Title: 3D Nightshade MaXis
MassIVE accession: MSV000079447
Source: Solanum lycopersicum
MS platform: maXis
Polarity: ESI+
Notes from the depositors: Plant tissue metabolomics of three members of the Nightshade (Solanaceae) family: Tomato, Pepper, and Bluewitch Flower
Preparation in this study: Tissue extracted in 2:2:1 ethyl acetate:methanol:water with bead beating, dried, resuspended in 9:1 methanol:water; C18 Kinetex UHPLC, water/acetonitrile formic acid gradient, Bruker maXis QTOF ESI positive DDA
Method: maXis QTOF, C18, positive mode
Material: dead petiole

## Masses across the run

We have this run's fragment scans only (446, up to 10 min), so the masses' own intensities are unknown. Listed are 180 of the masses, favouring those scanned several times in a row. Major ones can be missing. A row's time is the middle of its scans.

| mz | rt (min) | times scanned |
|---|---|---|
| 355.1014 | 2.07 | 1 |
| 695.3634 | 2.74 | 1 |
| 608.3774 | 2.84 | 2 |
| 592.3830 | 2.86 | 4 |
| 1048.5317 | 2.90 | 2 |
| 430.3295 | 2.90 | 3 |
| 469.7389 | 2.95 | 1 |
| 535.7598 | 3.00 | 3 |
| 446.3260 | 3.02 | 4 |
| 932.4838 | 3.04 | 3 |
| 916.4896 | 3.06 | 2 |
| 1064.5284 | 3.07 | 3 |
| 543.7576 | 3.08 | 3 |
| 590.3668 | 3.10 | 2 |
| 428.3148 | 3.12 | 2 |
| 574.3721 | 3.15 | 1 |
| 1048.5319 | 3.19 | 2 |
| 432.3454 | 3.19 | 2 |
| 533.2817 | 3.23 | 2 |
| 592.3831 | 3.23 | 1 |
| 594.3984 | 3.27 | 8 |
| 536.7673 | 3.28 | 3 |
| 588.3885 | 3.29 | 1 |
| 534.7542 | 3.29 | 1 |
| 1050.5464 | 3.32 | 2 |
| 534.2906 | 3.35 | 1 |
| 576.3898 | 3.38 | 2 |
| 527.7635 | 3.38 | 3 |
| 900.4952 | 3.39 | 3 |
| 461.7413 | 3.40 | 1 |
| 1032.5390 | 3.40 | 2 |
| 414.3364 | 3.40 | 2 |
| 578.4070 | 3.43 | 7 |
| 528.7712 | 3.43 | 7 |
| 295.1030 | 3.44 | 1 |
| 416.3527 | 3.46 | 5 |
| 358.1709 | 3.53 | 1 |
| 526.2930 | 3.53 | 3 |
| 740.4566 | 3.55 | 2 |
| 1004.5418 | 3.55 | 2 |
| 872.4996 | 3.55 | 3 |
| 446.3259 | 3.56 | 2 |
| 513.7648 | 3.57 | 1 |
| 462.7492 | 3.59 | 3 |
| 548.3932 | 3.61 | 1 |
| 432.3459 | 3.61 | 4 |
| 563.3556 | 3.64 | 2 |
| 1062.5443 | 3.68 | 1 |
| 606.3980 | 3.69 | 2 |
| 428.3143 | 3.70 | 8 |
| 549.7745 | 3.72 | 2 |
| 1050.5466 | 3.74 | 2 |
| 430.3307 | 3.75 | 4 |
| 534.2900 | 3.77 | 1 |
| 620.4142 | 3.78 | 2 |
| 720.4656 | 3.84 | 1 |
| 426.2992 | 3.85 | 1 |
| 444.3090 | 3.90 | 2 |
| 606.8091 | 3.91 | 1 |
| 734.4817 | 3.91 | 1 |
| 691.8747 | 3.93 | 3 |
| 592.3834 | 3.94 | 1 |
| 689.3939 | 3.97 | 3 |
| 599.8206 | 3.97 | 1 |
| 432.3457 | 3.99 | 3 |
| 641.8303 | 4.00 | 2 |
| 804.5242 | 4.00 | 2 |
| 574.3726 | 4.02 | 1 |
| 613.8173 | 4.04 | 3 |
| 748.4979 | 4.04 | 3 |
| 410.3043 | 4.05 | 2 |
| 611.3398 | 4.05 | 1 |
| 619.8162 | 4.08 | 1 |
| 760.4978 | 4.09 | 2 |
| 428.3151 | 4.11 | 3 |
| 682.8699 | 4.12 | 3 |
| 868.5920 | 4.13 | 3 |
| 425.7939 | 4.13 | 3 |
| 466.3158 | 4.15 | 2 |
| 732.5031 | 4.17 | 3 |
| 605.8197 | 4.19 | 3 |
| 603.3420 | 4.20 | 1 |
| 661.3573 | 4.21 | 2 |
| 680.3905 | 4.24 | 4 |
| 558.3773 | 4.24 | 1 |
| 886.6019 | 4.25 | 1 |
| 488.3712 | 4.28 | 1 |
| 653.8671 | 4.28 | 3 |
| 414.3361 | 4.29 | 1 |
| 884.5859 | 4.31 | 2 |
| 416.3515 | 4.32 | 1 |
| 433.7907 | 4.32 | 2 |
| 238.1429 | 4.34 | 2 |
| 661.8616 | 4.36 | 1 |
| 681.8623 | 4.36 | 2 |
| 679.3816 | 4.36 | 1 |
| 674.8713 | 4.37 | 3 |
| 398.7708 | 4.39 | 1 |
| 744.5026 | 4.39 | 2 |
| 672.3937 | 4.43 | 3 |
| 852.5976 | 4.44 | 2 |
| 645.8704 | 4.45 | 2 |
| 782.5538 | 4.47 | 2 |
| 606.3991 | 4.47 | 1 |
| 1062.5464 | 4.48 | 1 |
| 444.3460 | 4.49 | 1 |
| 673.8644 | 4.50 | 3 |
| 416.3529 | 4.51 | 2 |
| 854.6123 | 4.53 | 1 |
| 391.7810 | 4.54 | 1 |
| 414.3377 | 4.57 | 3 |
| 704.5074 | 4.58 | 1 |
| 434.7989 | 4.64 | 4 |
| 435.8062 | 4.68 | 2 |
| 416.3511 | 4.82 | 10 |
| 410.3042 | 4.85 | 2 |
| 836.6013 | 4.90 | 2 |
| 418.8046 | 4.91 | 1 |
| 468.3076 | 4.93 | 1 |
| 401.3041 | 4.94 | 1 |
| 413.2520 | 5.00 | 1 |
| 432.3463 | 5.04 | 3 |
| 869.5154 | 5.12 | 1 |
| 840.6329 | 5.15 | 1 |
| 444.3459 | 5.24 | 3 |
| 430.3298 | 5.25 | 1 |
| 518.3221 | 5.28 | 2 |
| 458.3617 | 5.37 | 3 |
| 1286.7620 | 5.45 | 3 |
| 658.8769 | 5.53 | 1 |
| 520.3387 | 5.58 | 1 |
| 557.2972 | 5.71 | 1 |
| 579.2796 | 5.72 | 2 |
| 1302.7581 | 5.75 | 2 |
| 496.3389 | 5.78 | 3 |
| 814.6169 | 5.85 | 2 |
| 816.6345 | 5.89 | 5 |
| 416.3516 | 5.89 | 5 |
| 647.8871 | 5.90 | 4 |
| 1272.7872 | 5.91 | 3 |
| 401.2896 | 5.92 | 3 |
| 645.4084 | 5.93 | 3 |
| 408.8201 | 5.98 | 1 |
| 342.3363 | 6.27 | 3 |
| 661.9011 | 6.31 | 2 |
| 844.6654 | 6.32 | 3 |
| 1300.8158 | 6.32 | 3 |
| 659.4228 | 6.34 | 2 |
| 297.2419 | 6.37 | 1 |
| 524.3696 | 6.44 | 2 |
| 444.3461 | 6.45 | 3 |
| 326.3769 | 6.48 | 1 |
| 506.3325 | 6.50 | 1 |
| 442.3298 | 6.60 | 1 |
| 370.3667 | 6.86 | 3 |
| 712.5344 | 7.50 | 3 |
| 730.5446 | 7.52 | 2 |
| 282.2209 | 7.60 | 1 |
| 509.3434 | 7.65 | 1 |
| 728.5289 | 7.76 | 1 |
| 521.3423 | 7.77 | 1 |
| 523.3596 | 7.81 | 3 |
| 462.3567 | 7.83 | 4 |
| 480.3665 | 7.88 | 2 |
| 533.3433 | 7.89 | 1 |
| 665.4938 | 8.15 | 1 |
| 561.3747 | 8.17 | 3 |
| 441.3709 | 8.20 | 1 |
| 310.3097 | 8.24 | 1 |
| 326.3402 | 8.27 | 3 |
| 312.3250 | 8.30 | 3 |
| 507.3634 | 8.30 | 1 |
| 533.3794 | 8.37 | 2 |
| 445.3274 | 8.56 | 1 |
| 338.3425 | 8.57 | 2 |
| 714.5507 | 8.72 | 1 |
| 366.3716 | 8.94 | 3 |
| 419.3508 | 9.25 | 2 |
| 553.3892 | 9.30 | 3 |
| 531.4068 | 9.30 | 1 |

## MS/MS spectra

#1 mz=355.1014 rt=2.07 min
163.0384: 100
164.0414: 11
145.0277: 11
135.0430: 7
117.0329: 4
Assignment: Putatively Chlorogenic Acid (C16H18O9, [M+H]+): Oc1ccc(C=CC(=O)OC2CC(O)(C(=O)O)CC(O)C2O)cc1O The isomer Cryptochlorogenic acid (O=C(C=Cc1ccc(O)c(O)c1)OC1C(O)CC(O)(C(=O)O)CC1O) fits about as well.
Fragment ions: 117.0329 C8H5O+ | 135.0430 C8H7O2+ | 145.0277 C9H5O2+ | 163.0384 C9H7O3+

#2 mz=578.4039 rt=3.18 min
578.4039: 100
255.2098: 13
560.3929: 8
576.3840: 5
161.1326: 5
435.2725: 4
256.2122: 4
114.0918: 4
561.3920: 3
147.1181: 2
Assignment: [M+H]+ of C33H55NO7; a weak lead is CC1CCC2(NC1)OC1CC3C4CCC5CC(OC6OC(CO)C(O)C(O)C6O)CCC5(C)C4CCC3(C)C1C2C or something close to it.
Fragment ions: 114.0918 C6H12NO+ | 435.2725 C25H39O6+ | 560.3929 C33H54NO6+ (loss of H2O) | 578.4039 precursor

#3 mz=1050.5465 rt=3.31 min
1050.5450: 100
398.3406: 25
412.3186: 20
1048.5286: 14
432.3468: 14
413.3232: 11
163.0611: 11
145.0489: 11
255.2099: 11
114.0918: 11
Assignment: [M+H]+ of C50H83NO22; probably Lycoperoside H, CC1CNC2C(C)C3C(CC4C5CCC6CC(OC7OC(CO)C(OC8OC(CO)C(O)C(OC9OCC(O)C(O)C9O)C8OC8OC(CO)C(O)C(O)C8O)C(O)C7O)CCC6(C)C5CCC43C)OC2(O)C1 or a near isomer.
Possible structures for C50H83NO22 [M+H]+ (probability): Lycoperoside H, CC1CNC2C(C)C3C(CC4C5CCC6CC(OC7OC(CO)C(OC8OC(CO)C(O)C(OC9OCC(O)C(O)C9O)C8OC8OC(CO)C(O)C(O)C8O)C(O)C7O)CCC6(C)C5CCC43C)OC2(O)C1 (7%) | CC1CCC2(CC3OC4C5CCC6CC(OC7OC(CO)C(OC8C(CO)OC(O)C(OOC9OC(CO)C(O)C(O)C9O)C8OC8CC(O)C(O)C(O)O8)C(O)C7O)CCC6(C)C5CCC4(C)C3C2C)NC1 (4%) | CC1CCC2(NC1)OC1CC3C4CCC5CC(OOC6OC(CO)C(OC7OC(CO)C(O)C(OC8OCC(O)C(O)C8O)C7OC7OC(CO)C(O)C(O)C7O)C(O)C6O)CCC5(C)C4CCC3(C)C1C2C (in silico) (4%) | none of these (85%)
Fragment ions: 114.0918 C6H12NO+ | 163.0611 C6H11O5+ | 398.3406 C27H44NO+ | 412.3186 C27H42NO2+ | 432.3468 C27H46NO3+ | 1050.5450 precursor

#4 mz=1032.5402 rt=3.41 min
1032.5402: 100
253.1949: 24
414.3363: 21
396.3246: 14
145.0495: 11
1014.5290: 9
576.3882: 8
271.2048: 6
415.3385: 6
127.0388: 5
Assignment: Appears at about the same time as scan 3, and together they fit one molecule, C50H83NO22, as [M+H]+ there and [M+H-H2O]+ here. From this scan alone: [M+H]+ of C50H81NO21; probably Dehydrotomatine, CC1CCC2(NC1)OC1CC3C4CC=C5CC(OC6OC(CO)C(OC7OC(CO)C(O)C(OC8OCC(O)C(O)C8O)C7OC7OC(CO)C(O)C(O)C7O)C(O)C6O)CCC5(C)C4CCC3(C)C1C2C or a near isomer.
Possible structures for C50H81NO21 [M+H]+ (probability): Dehydrotomatine, CC1CCC2(NC1)OC1CC3C4CC=C5CC(OC6OC(CO)C(OC7OC(CO)C(O)C(OC8OCC(O)C(O)C8O)C7OC7OC(CO)C(O)C(O)C7O)C(O)C6O)CCC5(C)C4CCC3(C)C1C2C (44%) | none of these (56%)
Fragment ions: 253.1949 C19H25+ | 271.2048 C19H27O+ | 396.3246 C27H42NO+ | 414.3363 C27H44NO2+ | 576.3882 C33H54NO7+ | 1014.5290 C50H80NO20+ (loss of H2O) | 1032.5402 precursor

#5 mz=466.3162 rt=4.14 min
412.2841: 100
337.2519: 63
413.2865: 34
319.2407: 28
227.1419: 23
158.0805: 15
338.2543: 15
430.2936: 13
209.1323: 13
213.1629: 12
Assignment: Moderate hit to glycocholic acid, CC(CCC(=O)NCC(=O)O)C1CCC2C3C(O)CC4CC(O)CCC4(C)C3CC(O)C12C; C26H43NO6 as [M+H]+. The formula is firmer than the structure.
Fragment ions: 158.0805 C7H12NO3+ | 209.1323 C16H17+ | 213.1629 C16H21+ | 227.1419 C16H19O+ | 319.2407 C24H31+ | 337.2519 C24H33O+ | 412.2841 C26H38NO3+ (loss of 3 H2O) | 430.2936 C26H40NO4+ (loss of 2 H2O)

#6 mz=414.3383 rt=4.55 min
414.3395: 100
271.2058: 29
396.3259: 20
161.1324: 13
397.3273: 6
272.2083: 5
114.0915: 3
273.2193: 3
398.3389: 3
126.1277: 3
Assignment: Formula C27H43NO2, ion [M+H]+. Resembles Solasodine (CC1CCC2(NC1)OC1CC3C4CC=C5CC(O)CCC5(C)C4CCC3(C)C1C2C) but not peak for peak; possibly an isomer.
Fragment ions: 271.2058 C19H27O+ | 396.3259 C27H42NO+ (loss of H2O) | 414.3395 precursor

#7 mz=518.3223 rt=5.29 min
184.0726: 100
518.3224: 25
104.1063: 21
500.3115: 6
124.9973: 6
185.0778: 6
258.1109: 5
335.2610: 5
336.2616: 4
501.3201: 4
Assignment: lysophosphatidylcholine; LPC 18:3; C26H48NO7P; [M+H]+. The chain is known only by its carbons and double bonds.
Fragment ions: 104.1063 C5H14NO+ | 184.0726 C5H15NO4P+ | 500.3115 C26H47NO6P+ (loss of H2O) | 518.3224 precursor

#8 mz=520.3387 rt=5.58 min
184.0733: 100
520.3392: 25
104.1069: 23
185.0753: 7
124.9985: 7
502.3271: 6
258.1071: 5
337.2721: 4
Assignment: LPC 18:2, C26H50NO7P, [M+H]+; lysophosphatidylcholine by its class-specific fragments.
Fragment ions: 104.1069 C5H14NO+ | 124.9985 C2H6O4P+ | 184.0733 C5H15NO4P+ | 337.2721 C21H37O3+ | 502.3271 C26H49NO6P+ (loss of H2O) | 520.3392 precursor

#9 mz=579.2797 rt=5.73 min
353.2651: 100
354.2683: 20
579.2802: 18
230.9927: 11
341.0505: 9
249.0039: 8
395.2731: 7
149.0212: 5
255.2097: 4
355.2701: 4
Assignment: Likely the lipid SQMG 16:0 (C25H48O11S, [M+Na]+).
Fragment ions: 341.0505 C9H18NaO10S+ | 353.2651 C19H38NaO4+ | 395.2731 C21H40NaO5+ | 579.2802 precursor

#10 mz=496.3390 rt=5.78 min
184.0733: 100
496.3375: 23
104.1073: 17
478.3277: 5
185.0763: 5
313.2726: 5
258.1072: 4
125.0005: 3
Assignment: Fragments are those of a lysophosphatidylcholine. Mass fits LPC 16:0, C24H50NO7P, as [M+H]+. The spectrum gives chain length, not branching or attachment site.
Fragment ions: 104.1073 C5H14NO+ | 184.0733 C5H15NO4P+ | 313.2726 C19H37O3+ | 478.3277 C24H49NO6P+ (loss of H2O) | 496.3375 precursor

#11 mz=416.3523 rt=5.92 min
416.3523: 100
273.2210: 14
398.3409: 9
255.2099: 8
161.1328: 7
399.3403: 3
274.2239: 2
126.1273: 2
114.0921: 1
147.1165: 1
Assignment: Tentative: Tomatidine (C27H45NO2, [M+H]+), C1(O)CCC2(C)C(CCC3C2CCC2(C)C3CC3OC4(CCC(C)CN4)C(C)C32)C1, or a close isomer.
Fragment ions: 114.0921 C6H12NO+ | 398.3409 C27H44NO+ (loss of H2O)

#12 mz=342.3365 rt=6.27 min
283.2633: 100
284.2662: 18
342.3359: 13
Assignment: [M]+ of C21H44NO2; probably hexadecanoylcholine, CCCCCCCCCCCCCCCC(=O)OCC[N+](C)(C)C or a near isomer.
Fragment ions: 283.2633 C18H35O2+ (loss of C3H9N) | 342.3359 precursor

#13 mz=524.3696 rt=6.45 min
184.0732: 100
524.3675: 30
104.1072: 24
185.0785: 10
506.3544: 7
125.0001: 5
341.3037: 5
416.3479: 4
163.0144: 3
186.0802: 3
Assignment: lysophosphatidylcholine; LPC 18:0; C26H54NO7P; [M+H]+. Branching and the place of the chain on the backbone are not determined.
Fragment ions: 104.1072 C5H14NO+ | 125.0001 C2H6O4P+ | 184.0732 C5H15NO4P+ | 341.3037 C21H41O3+ | 524.3675 precursor

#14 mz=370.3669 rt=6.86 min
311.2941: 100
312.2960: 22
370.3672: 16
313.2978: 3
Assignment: [M]+ of C23H48NO2; probably Choline stearate, CCCCCCCCCCCCCCCCCC(=O)OCC[N+](C)(C)C or a near isomer. Likely class: Organonitrogen compounds.
Fragment ions: 311.2941 C20H39O2+ (loss of C3H9N) | 370.3672 precursor

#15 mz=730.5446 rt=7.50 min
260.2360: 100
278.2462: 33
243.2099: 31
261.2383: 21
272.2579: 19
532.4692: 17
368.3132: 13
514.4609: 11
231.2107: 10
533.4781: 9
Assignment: Likely the lipid HexCer 34:2;O4 (C40H75NO10, [M+H]+).
Fragment ions: 231.2107 C17H27+ | 243.2099 C18H27+ | 260.2360 C18H30N+ | 272.2579 C16H34NO2+ | 278.2462 C18H32NO+ | 368.3132 C22H42NO3+ | 533.4781 C31H65O6+

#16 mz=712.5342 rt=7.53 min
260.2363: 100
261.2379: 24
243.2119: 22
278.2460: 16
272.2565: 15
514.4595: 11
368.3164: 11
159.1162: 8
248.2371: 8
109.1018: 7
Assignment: Appears at about the same time as scan 15, and the two masses fit one molecule, C40H75NO10, as [M+H]+ there and [M+H-H2O]+ here. Without that clue: Tentatively the lipid HexCer 34:3;O3 (C40H73NO9, [M+H]+).
Fragment ions: 109.1018 C8H13+ | 159.1162 C12H15+ | 243.2119 C18H27+ | 248.2371 C17H30N+ | 260.2363 C18H30N+ | 272.2565 C16H34NO2+ | 278.2460 C18H32NO+ | 368.3164 C22H42NO3+ | 514.4595 C34H60NO2+

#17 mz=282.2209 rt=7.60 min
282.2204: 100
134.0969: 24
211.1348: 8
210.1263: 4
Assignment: Tentatively N-phenyl-4-(2,4,4-trimethylpentan-2-yl)aniline, CC(C)(C)CC(C)(C)c1ccc(Nc2ccccc2)cc1 (C20H27N, [M+H]+).
Possible structures for C20H27N [M+H]+ (probability): N-phenyl-4-(2,4,4-trimethylpentan-2-yl)aniline, CC(C)(C)CC(C)(C)c1ccc(Nc2ccccc2)cc1 (57%) | DBDPA, CC(C)(C)c1ccc(Nc2ccc(C(C)(C)C)cc2)cc1 (10%) | 4-(2-methylheptan-2-yl)-N-phenylaniline, CCCCCC(C)(C)c1ccc(Nc2ccccc2)cc1 (6%) | none of these (27%)
Fragment ions: 134.0969 C9H12N+ | 210.1263 C15H16N+ (loss of C5H12) | 282.2204 precursor

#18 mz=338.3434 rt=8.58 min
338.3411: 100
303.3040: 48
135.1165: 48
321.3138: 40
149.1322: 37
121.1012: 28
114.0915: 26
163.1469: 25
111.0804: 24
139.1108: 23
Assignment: Lipid FA 22:1 amide (C22H43NO, [M+H]+); chains and positions are not fixed.
Fragment ions: 111.0804 C7H11O+ | 114.0915 C6H12NO+ | 121.1012 C9H13+ | 135.1165 C10H15+ | 139.1108 C9H15O+ | 149.1322 C11H17+ | 163.1469 C12H19+ | 303.3040 C22H39+ (loss of H2O + NH3) | 321.3138 C22H41O+ (loss of NH3) | 338.3411 precursor

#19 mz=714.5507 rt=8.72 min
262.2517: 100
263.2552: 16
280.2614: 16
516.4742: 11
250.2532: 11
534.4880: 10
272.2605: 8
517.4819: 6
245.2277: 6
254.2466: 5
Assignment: Tentatively the lipid HexCer 34:2;O3 (C40H75NO9, [M+H]+).
Fragment ions: 245.2277 C18H29+ | 250.2532 C17H32N+ | 254.2466 C16H32NO+ | 262.2517 C18H32N+ | 280.2614 C18H34NO+ | 517.4819 C31H65O5+ | 534.4880 C34H64NO3+

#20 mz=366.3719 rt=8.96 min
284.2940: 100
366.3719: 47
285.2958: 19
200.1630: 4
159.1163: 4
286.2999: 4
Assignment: [M+H]+ of C24H47NO; probably N-cyclohexyloctadecanamide, CCCCCCCCCCCCCCCCCC(=O)NC1CCCCC1 or a near isomer. Likely class: Fatty Acyls.
Fragment ions: 284.2940 C18H38NO+ (loss of C6H10) | 366.3719 precursor

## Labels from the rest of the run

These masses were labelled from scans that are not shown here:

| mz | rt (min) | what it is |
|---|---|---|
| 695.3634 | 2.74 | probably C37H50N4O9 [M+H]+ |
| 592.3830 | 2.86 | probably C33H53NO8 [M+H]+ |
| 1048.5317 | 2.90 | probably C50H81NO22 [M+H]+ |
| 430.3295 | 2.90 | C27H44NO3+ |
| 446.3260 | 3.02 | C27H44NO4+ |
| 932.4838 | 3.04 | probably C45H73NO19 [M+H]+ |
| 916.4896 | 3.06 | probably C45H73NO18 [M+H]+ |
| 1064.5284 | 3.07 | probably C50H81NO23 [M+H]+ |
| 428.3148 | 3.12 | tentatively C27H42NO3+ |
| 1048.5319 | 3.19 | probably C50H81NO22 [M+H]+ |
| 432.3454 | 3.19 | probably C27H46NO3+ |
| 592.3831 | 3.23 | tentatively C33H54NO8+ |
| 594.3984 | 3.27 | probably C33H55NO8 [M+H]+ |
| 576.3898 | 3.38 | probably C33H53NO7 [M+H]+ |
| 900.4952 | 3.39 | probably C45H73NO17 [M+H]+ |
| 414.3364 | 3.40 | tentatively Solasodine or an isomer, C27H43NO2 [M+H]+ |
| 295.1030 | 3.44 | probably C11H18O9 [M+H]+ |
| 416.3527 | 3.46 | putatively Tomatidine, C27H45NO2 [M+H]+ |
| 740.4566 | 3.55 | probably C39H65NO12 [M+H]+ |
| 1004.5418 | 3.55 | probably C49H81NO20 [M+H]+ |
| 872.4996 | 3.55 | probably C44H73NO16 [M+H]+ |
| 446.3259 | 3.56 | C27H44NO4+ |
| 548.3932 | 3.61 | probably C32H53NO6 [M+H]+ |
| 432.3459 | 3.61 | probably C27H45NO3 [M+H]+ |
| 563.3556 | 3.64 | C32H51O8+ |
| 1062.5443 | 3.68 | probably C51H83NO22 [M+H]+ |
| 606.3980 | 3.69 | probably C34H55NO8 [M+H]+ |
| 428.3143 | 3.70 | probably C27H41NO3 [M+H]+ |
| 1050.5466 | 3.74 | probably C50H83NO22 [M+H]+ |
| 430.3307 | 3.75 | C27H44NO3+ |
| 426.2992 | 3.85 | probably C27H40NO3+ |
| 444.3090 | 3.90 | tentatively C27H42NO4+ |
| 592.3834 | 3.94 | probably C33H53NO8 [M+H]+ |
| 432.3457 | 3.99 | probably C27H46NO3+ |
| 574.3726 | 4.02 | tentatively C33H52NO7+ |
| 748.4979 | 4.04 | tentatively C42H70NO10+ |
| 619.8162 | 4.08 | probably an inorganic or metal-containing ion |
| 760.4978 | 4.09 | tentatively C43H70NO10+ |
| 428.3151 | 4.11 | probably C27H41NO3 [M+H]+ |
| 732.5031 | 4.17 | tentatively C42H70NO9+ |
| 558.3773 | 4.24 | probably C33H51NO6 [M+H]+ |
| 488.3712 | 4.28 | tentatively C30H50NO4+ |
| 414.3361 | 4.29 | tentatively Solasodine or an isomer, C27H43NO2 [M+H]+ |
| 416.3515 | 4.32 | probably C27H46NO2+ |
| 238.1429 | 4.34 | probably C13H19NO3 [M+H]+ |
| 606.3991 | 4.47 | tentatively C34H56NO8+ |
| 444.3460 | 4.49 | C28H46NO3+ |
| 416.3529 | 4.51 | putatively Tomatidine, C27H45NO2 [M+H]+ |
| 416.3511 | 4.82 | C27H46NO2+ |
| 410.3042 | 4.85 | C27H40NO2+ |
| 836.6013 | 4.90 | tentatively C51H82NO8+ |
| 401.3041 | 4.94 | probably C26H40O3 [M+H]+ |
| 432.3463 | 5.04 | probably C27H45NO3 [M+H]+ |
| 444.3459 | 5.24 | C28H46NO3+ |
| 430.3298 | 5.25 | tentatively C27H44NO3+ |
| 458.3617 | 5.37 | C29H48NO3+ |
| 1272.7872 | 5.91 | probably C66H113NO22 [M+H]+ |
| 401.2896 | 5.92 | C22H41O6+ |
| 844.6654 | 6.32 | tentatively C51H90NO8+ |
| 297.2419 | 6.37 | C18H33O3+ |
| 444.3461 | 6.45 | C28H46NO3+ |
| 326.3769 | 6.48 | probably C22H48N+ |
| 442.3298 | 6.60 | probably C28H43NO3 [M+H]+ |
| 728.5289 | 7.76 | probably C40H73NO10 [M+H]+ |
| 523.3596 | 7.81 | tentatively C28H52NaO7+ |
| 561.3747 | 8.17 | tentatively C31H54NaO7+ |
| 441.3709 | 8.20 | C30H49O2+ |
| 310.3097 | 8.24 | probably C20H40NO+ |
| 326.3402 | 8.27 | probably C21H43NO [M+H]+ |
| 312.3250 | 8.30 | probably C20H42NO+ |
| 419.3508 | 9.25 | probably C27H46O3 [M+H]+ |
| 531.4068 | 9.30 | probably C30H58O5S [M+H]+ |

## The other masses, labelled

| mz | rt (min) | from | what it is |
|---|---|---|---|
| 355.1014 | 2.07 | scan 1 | putatively Chlorogenic Acid or an isomer, C16H18O9 [M+H]+ |
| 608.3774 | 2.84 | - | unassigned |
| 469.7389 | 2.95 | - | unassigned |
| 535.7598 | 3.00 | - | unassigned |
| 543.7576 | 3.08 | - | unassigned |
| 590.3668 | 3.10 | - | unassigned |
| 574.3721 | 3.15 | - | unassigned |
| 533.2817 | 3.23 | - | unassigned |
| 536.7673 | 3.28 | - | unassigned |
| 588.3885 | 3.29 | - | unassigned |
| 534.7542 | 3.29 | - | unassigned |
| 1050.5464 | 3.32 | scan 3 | likely Lycoperoside H or an isomer, C50H83NO22 [M+H]+ |
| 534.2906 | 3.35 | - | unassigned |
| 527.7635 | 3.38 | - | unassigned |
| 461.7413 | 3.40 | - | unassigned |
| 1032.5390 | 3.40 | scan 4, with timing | likely Dehydrotomatine or an isomer, C50H81NO21 [M+H]+, though it may just be [M+H-H2O]+ of the molecule that gives 1050.5464 (likely Lycoperoside H or an isomer) |
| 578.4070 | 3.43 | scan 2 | tentatively CC1CCC2(NC1)OC1CC3C4CCC5CC(OC6OC(CO)C(O)C(O)C6O)CCC5(C)C4CCC3(C)C1C2C or an isomer, C33H55NO7 [M+H]+ |
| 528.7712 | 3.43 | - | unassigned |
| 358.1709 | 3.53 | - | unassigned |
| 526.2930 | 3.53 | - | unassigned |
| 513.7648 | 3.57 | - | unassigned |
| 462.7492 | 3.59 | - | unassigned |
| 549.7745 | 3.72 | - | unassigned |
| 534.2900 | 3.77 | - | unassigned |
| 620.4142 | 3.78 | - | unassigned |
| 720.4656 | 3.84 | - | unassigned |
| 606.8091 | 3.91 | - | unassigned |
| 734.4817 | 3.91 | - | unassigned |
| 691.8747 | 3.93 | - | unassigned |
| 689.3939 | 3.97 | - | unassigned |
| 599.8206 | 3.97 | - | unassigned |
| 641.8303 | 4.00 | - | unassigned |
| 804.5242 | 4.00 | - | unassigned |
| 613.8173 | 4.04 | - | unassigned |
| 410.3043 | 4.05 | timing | probably [M+H-H2O]+ of the molecule that gives 428.3151 (C27H41NO3) |
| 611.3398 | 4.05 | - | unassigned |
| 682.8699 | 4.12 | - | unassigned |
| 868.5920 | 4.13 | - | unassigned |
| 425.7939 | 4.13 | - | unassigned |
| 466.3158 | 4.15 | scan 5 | tentatively glycocholic acid or an isomer, C26H43NO6 [M+H]+ |
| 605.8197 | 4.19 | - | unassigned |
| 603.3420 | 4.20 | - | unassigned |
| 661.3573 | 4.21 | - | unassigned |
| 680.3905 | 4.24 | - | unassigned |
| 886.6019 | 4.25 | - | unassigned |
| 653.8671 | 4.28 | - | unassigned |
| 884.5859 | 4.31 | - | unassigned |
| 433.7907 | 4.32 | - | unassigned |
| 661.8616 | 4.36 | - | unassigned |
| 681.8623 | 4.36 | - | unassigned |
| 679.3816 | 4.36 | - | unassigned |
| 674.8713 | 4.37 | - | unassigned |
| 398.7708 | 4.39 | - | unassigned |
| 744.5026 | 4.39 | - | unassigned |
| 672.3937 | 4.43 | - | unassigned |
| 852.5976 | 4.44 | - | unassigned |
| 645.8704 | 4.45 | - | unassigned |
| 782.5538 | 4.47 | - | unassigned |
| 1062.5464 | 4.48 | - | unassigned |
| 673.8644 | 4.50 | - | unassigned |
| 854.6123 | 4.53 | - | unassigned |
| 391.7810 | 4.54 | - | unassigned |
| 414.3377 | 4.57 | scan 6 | tentatively Solasodine or an isomer, C27H43NO2 [M+H]+ |
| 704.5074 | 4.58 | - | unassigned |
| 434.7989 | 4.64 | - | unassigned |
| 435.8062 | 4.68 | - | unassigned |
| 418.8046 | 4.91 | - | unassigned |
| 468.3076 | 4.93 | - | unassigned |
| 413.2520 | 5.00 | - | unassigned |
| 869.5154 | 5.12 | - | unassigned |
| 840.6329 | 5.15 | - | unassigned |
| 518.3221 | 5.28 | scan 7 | LPC 18:3, C26H48NO7P [M+H]+ |
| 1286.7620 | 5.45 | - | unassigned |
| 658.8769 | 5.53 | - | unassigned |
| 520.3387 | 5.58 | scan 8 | LPC 18:2, C26H50NO7P [M+H]+ |
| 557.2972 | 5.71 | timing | probably [M+H]+ of the molecule that gives 579.2796 (likely SQMG 16:0) |
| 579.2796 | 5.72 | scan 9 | likely SQMG 16:0, C25H48O11S [M+Na]+ |
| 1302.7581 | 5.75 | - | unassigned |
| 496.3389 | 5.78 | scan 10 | LPC 16:0, C24H50NO7P [M+H]+ |
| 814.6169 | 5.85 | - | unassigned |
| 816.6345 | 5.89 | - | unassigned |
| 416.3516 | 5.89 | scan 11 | tentatively Tomatidine or an isomer, C27H45NO2 [M+H]+ |
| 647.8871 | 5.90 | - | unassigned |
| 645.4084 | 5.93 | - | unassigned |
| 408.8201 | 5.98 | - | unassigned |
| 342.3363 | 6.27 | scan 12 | likely hexadecanoylcholine or an isomer, C21H44NO2 [M]+ |
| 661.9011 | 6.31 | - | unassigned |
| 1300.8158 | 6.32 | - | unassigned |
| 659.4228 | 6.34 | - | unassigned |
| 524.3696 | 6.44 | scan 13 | LPC 18:0, C26H54NO7P [M+H]+ |
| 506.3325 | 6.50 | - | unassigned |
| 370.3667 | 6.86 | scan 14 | likely Choline stearate or an isomer, C23H48NO2 [M]+ |
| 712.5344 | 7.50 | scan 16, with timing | tentatively HexCer 34:3;O3, C40H73NO9 [M+H]+, though it may just be [M+H-H2O]+ of the molecule that gives 730.5446 (likely HexCer 34:2;O4) |
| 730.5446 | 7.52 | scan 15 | likely HexCer 34:2;O4, C40H75NO10 [M+H]+ |
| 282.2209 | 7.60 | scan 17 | tentatively N-phenyl-4-(2,4,4-trimethylpentan-2-yl)aniline, C20H27N [M+H]+, usually a lab contaminant |
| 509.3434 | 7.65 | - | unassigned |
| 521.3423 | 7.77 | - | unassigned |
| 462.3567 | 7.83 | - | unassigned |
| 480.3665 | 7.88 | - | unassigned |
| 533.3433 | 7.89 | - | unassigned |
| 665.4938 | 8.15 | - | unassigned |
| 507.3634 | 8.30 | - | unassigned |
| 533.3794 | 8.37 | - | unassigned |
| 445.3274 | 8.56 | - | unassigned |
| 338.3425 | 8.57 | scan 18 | FA 22:1 amide, C22H43NO [M+H]+, usually a lab contaminant |
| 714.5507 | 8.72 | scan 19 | tentatively HexCer 34:2;O3, C40H75NO9 [M+H]+ |
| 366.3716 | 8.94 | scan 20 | likely N-cyclohexyloctadecanamide or an isomer, C24H47NO [M+H]+, usually a lab contaminant |
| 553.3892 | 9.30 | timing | probably [M+Na]+ of the molecule that gives 531.4068 (C30H58O5S) |

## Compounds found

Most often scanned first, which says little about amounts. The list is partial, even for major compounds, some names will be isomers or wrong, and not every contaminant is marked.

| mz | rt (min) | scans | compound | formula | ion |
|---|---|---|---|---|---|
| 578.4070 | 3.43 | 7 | tentatively CC1CCC2(NC1)OC1CC3C4CCC5CC(OC6OC(CO)C(O)C(O)C6O)CCC5(C)C4CCC3(C)C1C2C or an isomer | C33H55NO7 | [M+H]+ |
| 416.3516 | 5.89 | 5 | tentatively Tomatidine or an isomer | C27H45NO2 | [M+H]+ |
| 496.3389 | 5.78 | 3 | LPC 16:0 | C24H50NO7P | [M+H]+ |
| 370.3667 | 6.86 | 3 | likely Choline stearate or an isomer | C23H48NO2 | [M]+ |
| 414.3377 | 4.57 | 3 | tentatively Solasodine or an isomer | C27H43NO2 | [M+H]+ |
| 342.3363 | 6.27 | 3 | likely hexadecanoylcholine or an isomer | C21H44NO2 | [M]+ |
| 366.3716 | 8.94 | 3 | likely N-cyclohexyloctadecanamide or an isomer, usually a lab contaminant | C24H47NO | [M+H]+ |
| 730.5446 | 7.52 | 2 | likely HexCer 34:2;O4 | C40H75NO10 | [M+H]+ |
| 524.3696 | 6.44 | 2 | LPC 18:0 | C26H54NO7P | [M+H]+ |
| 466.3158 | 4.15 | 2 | tentatively glycocholic acid or an isomer | C26H43NO6 | [M+H]+ |
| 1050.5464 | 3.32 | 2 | likely Lycoperoside H or an isomer | C50H83NO22 | [M+H]+ |
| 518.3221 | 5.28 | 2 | LPC 18:3 | C26H48NO7P | [M+H]+ |
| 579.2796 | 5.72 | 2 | likely SQMG 16:0 | C25H48O11S | [M+Na]+ |
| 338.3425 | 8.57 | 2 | FA 22:1 amide, usually a lab contaminant | C22H43NO | [M+H]+ |
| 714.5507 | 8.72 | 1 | tentatively HexCer 34:2;O3 | C40H75NO9 | [M+H]+ |
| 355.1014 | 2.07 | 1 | putatively Chlorogenic Acid or an isomer | C16H18O9 | [M+H]+ |
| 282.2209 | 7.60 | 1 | tentatively N-phenyl-4-(2,4,4-trimethylpentan-2-yl)aniline, usually a lab contaminant | C20H27N | [M+H]+ |
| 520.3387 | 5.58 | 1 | LPC 18:2 | C26H50NO7P | [M+H]+ |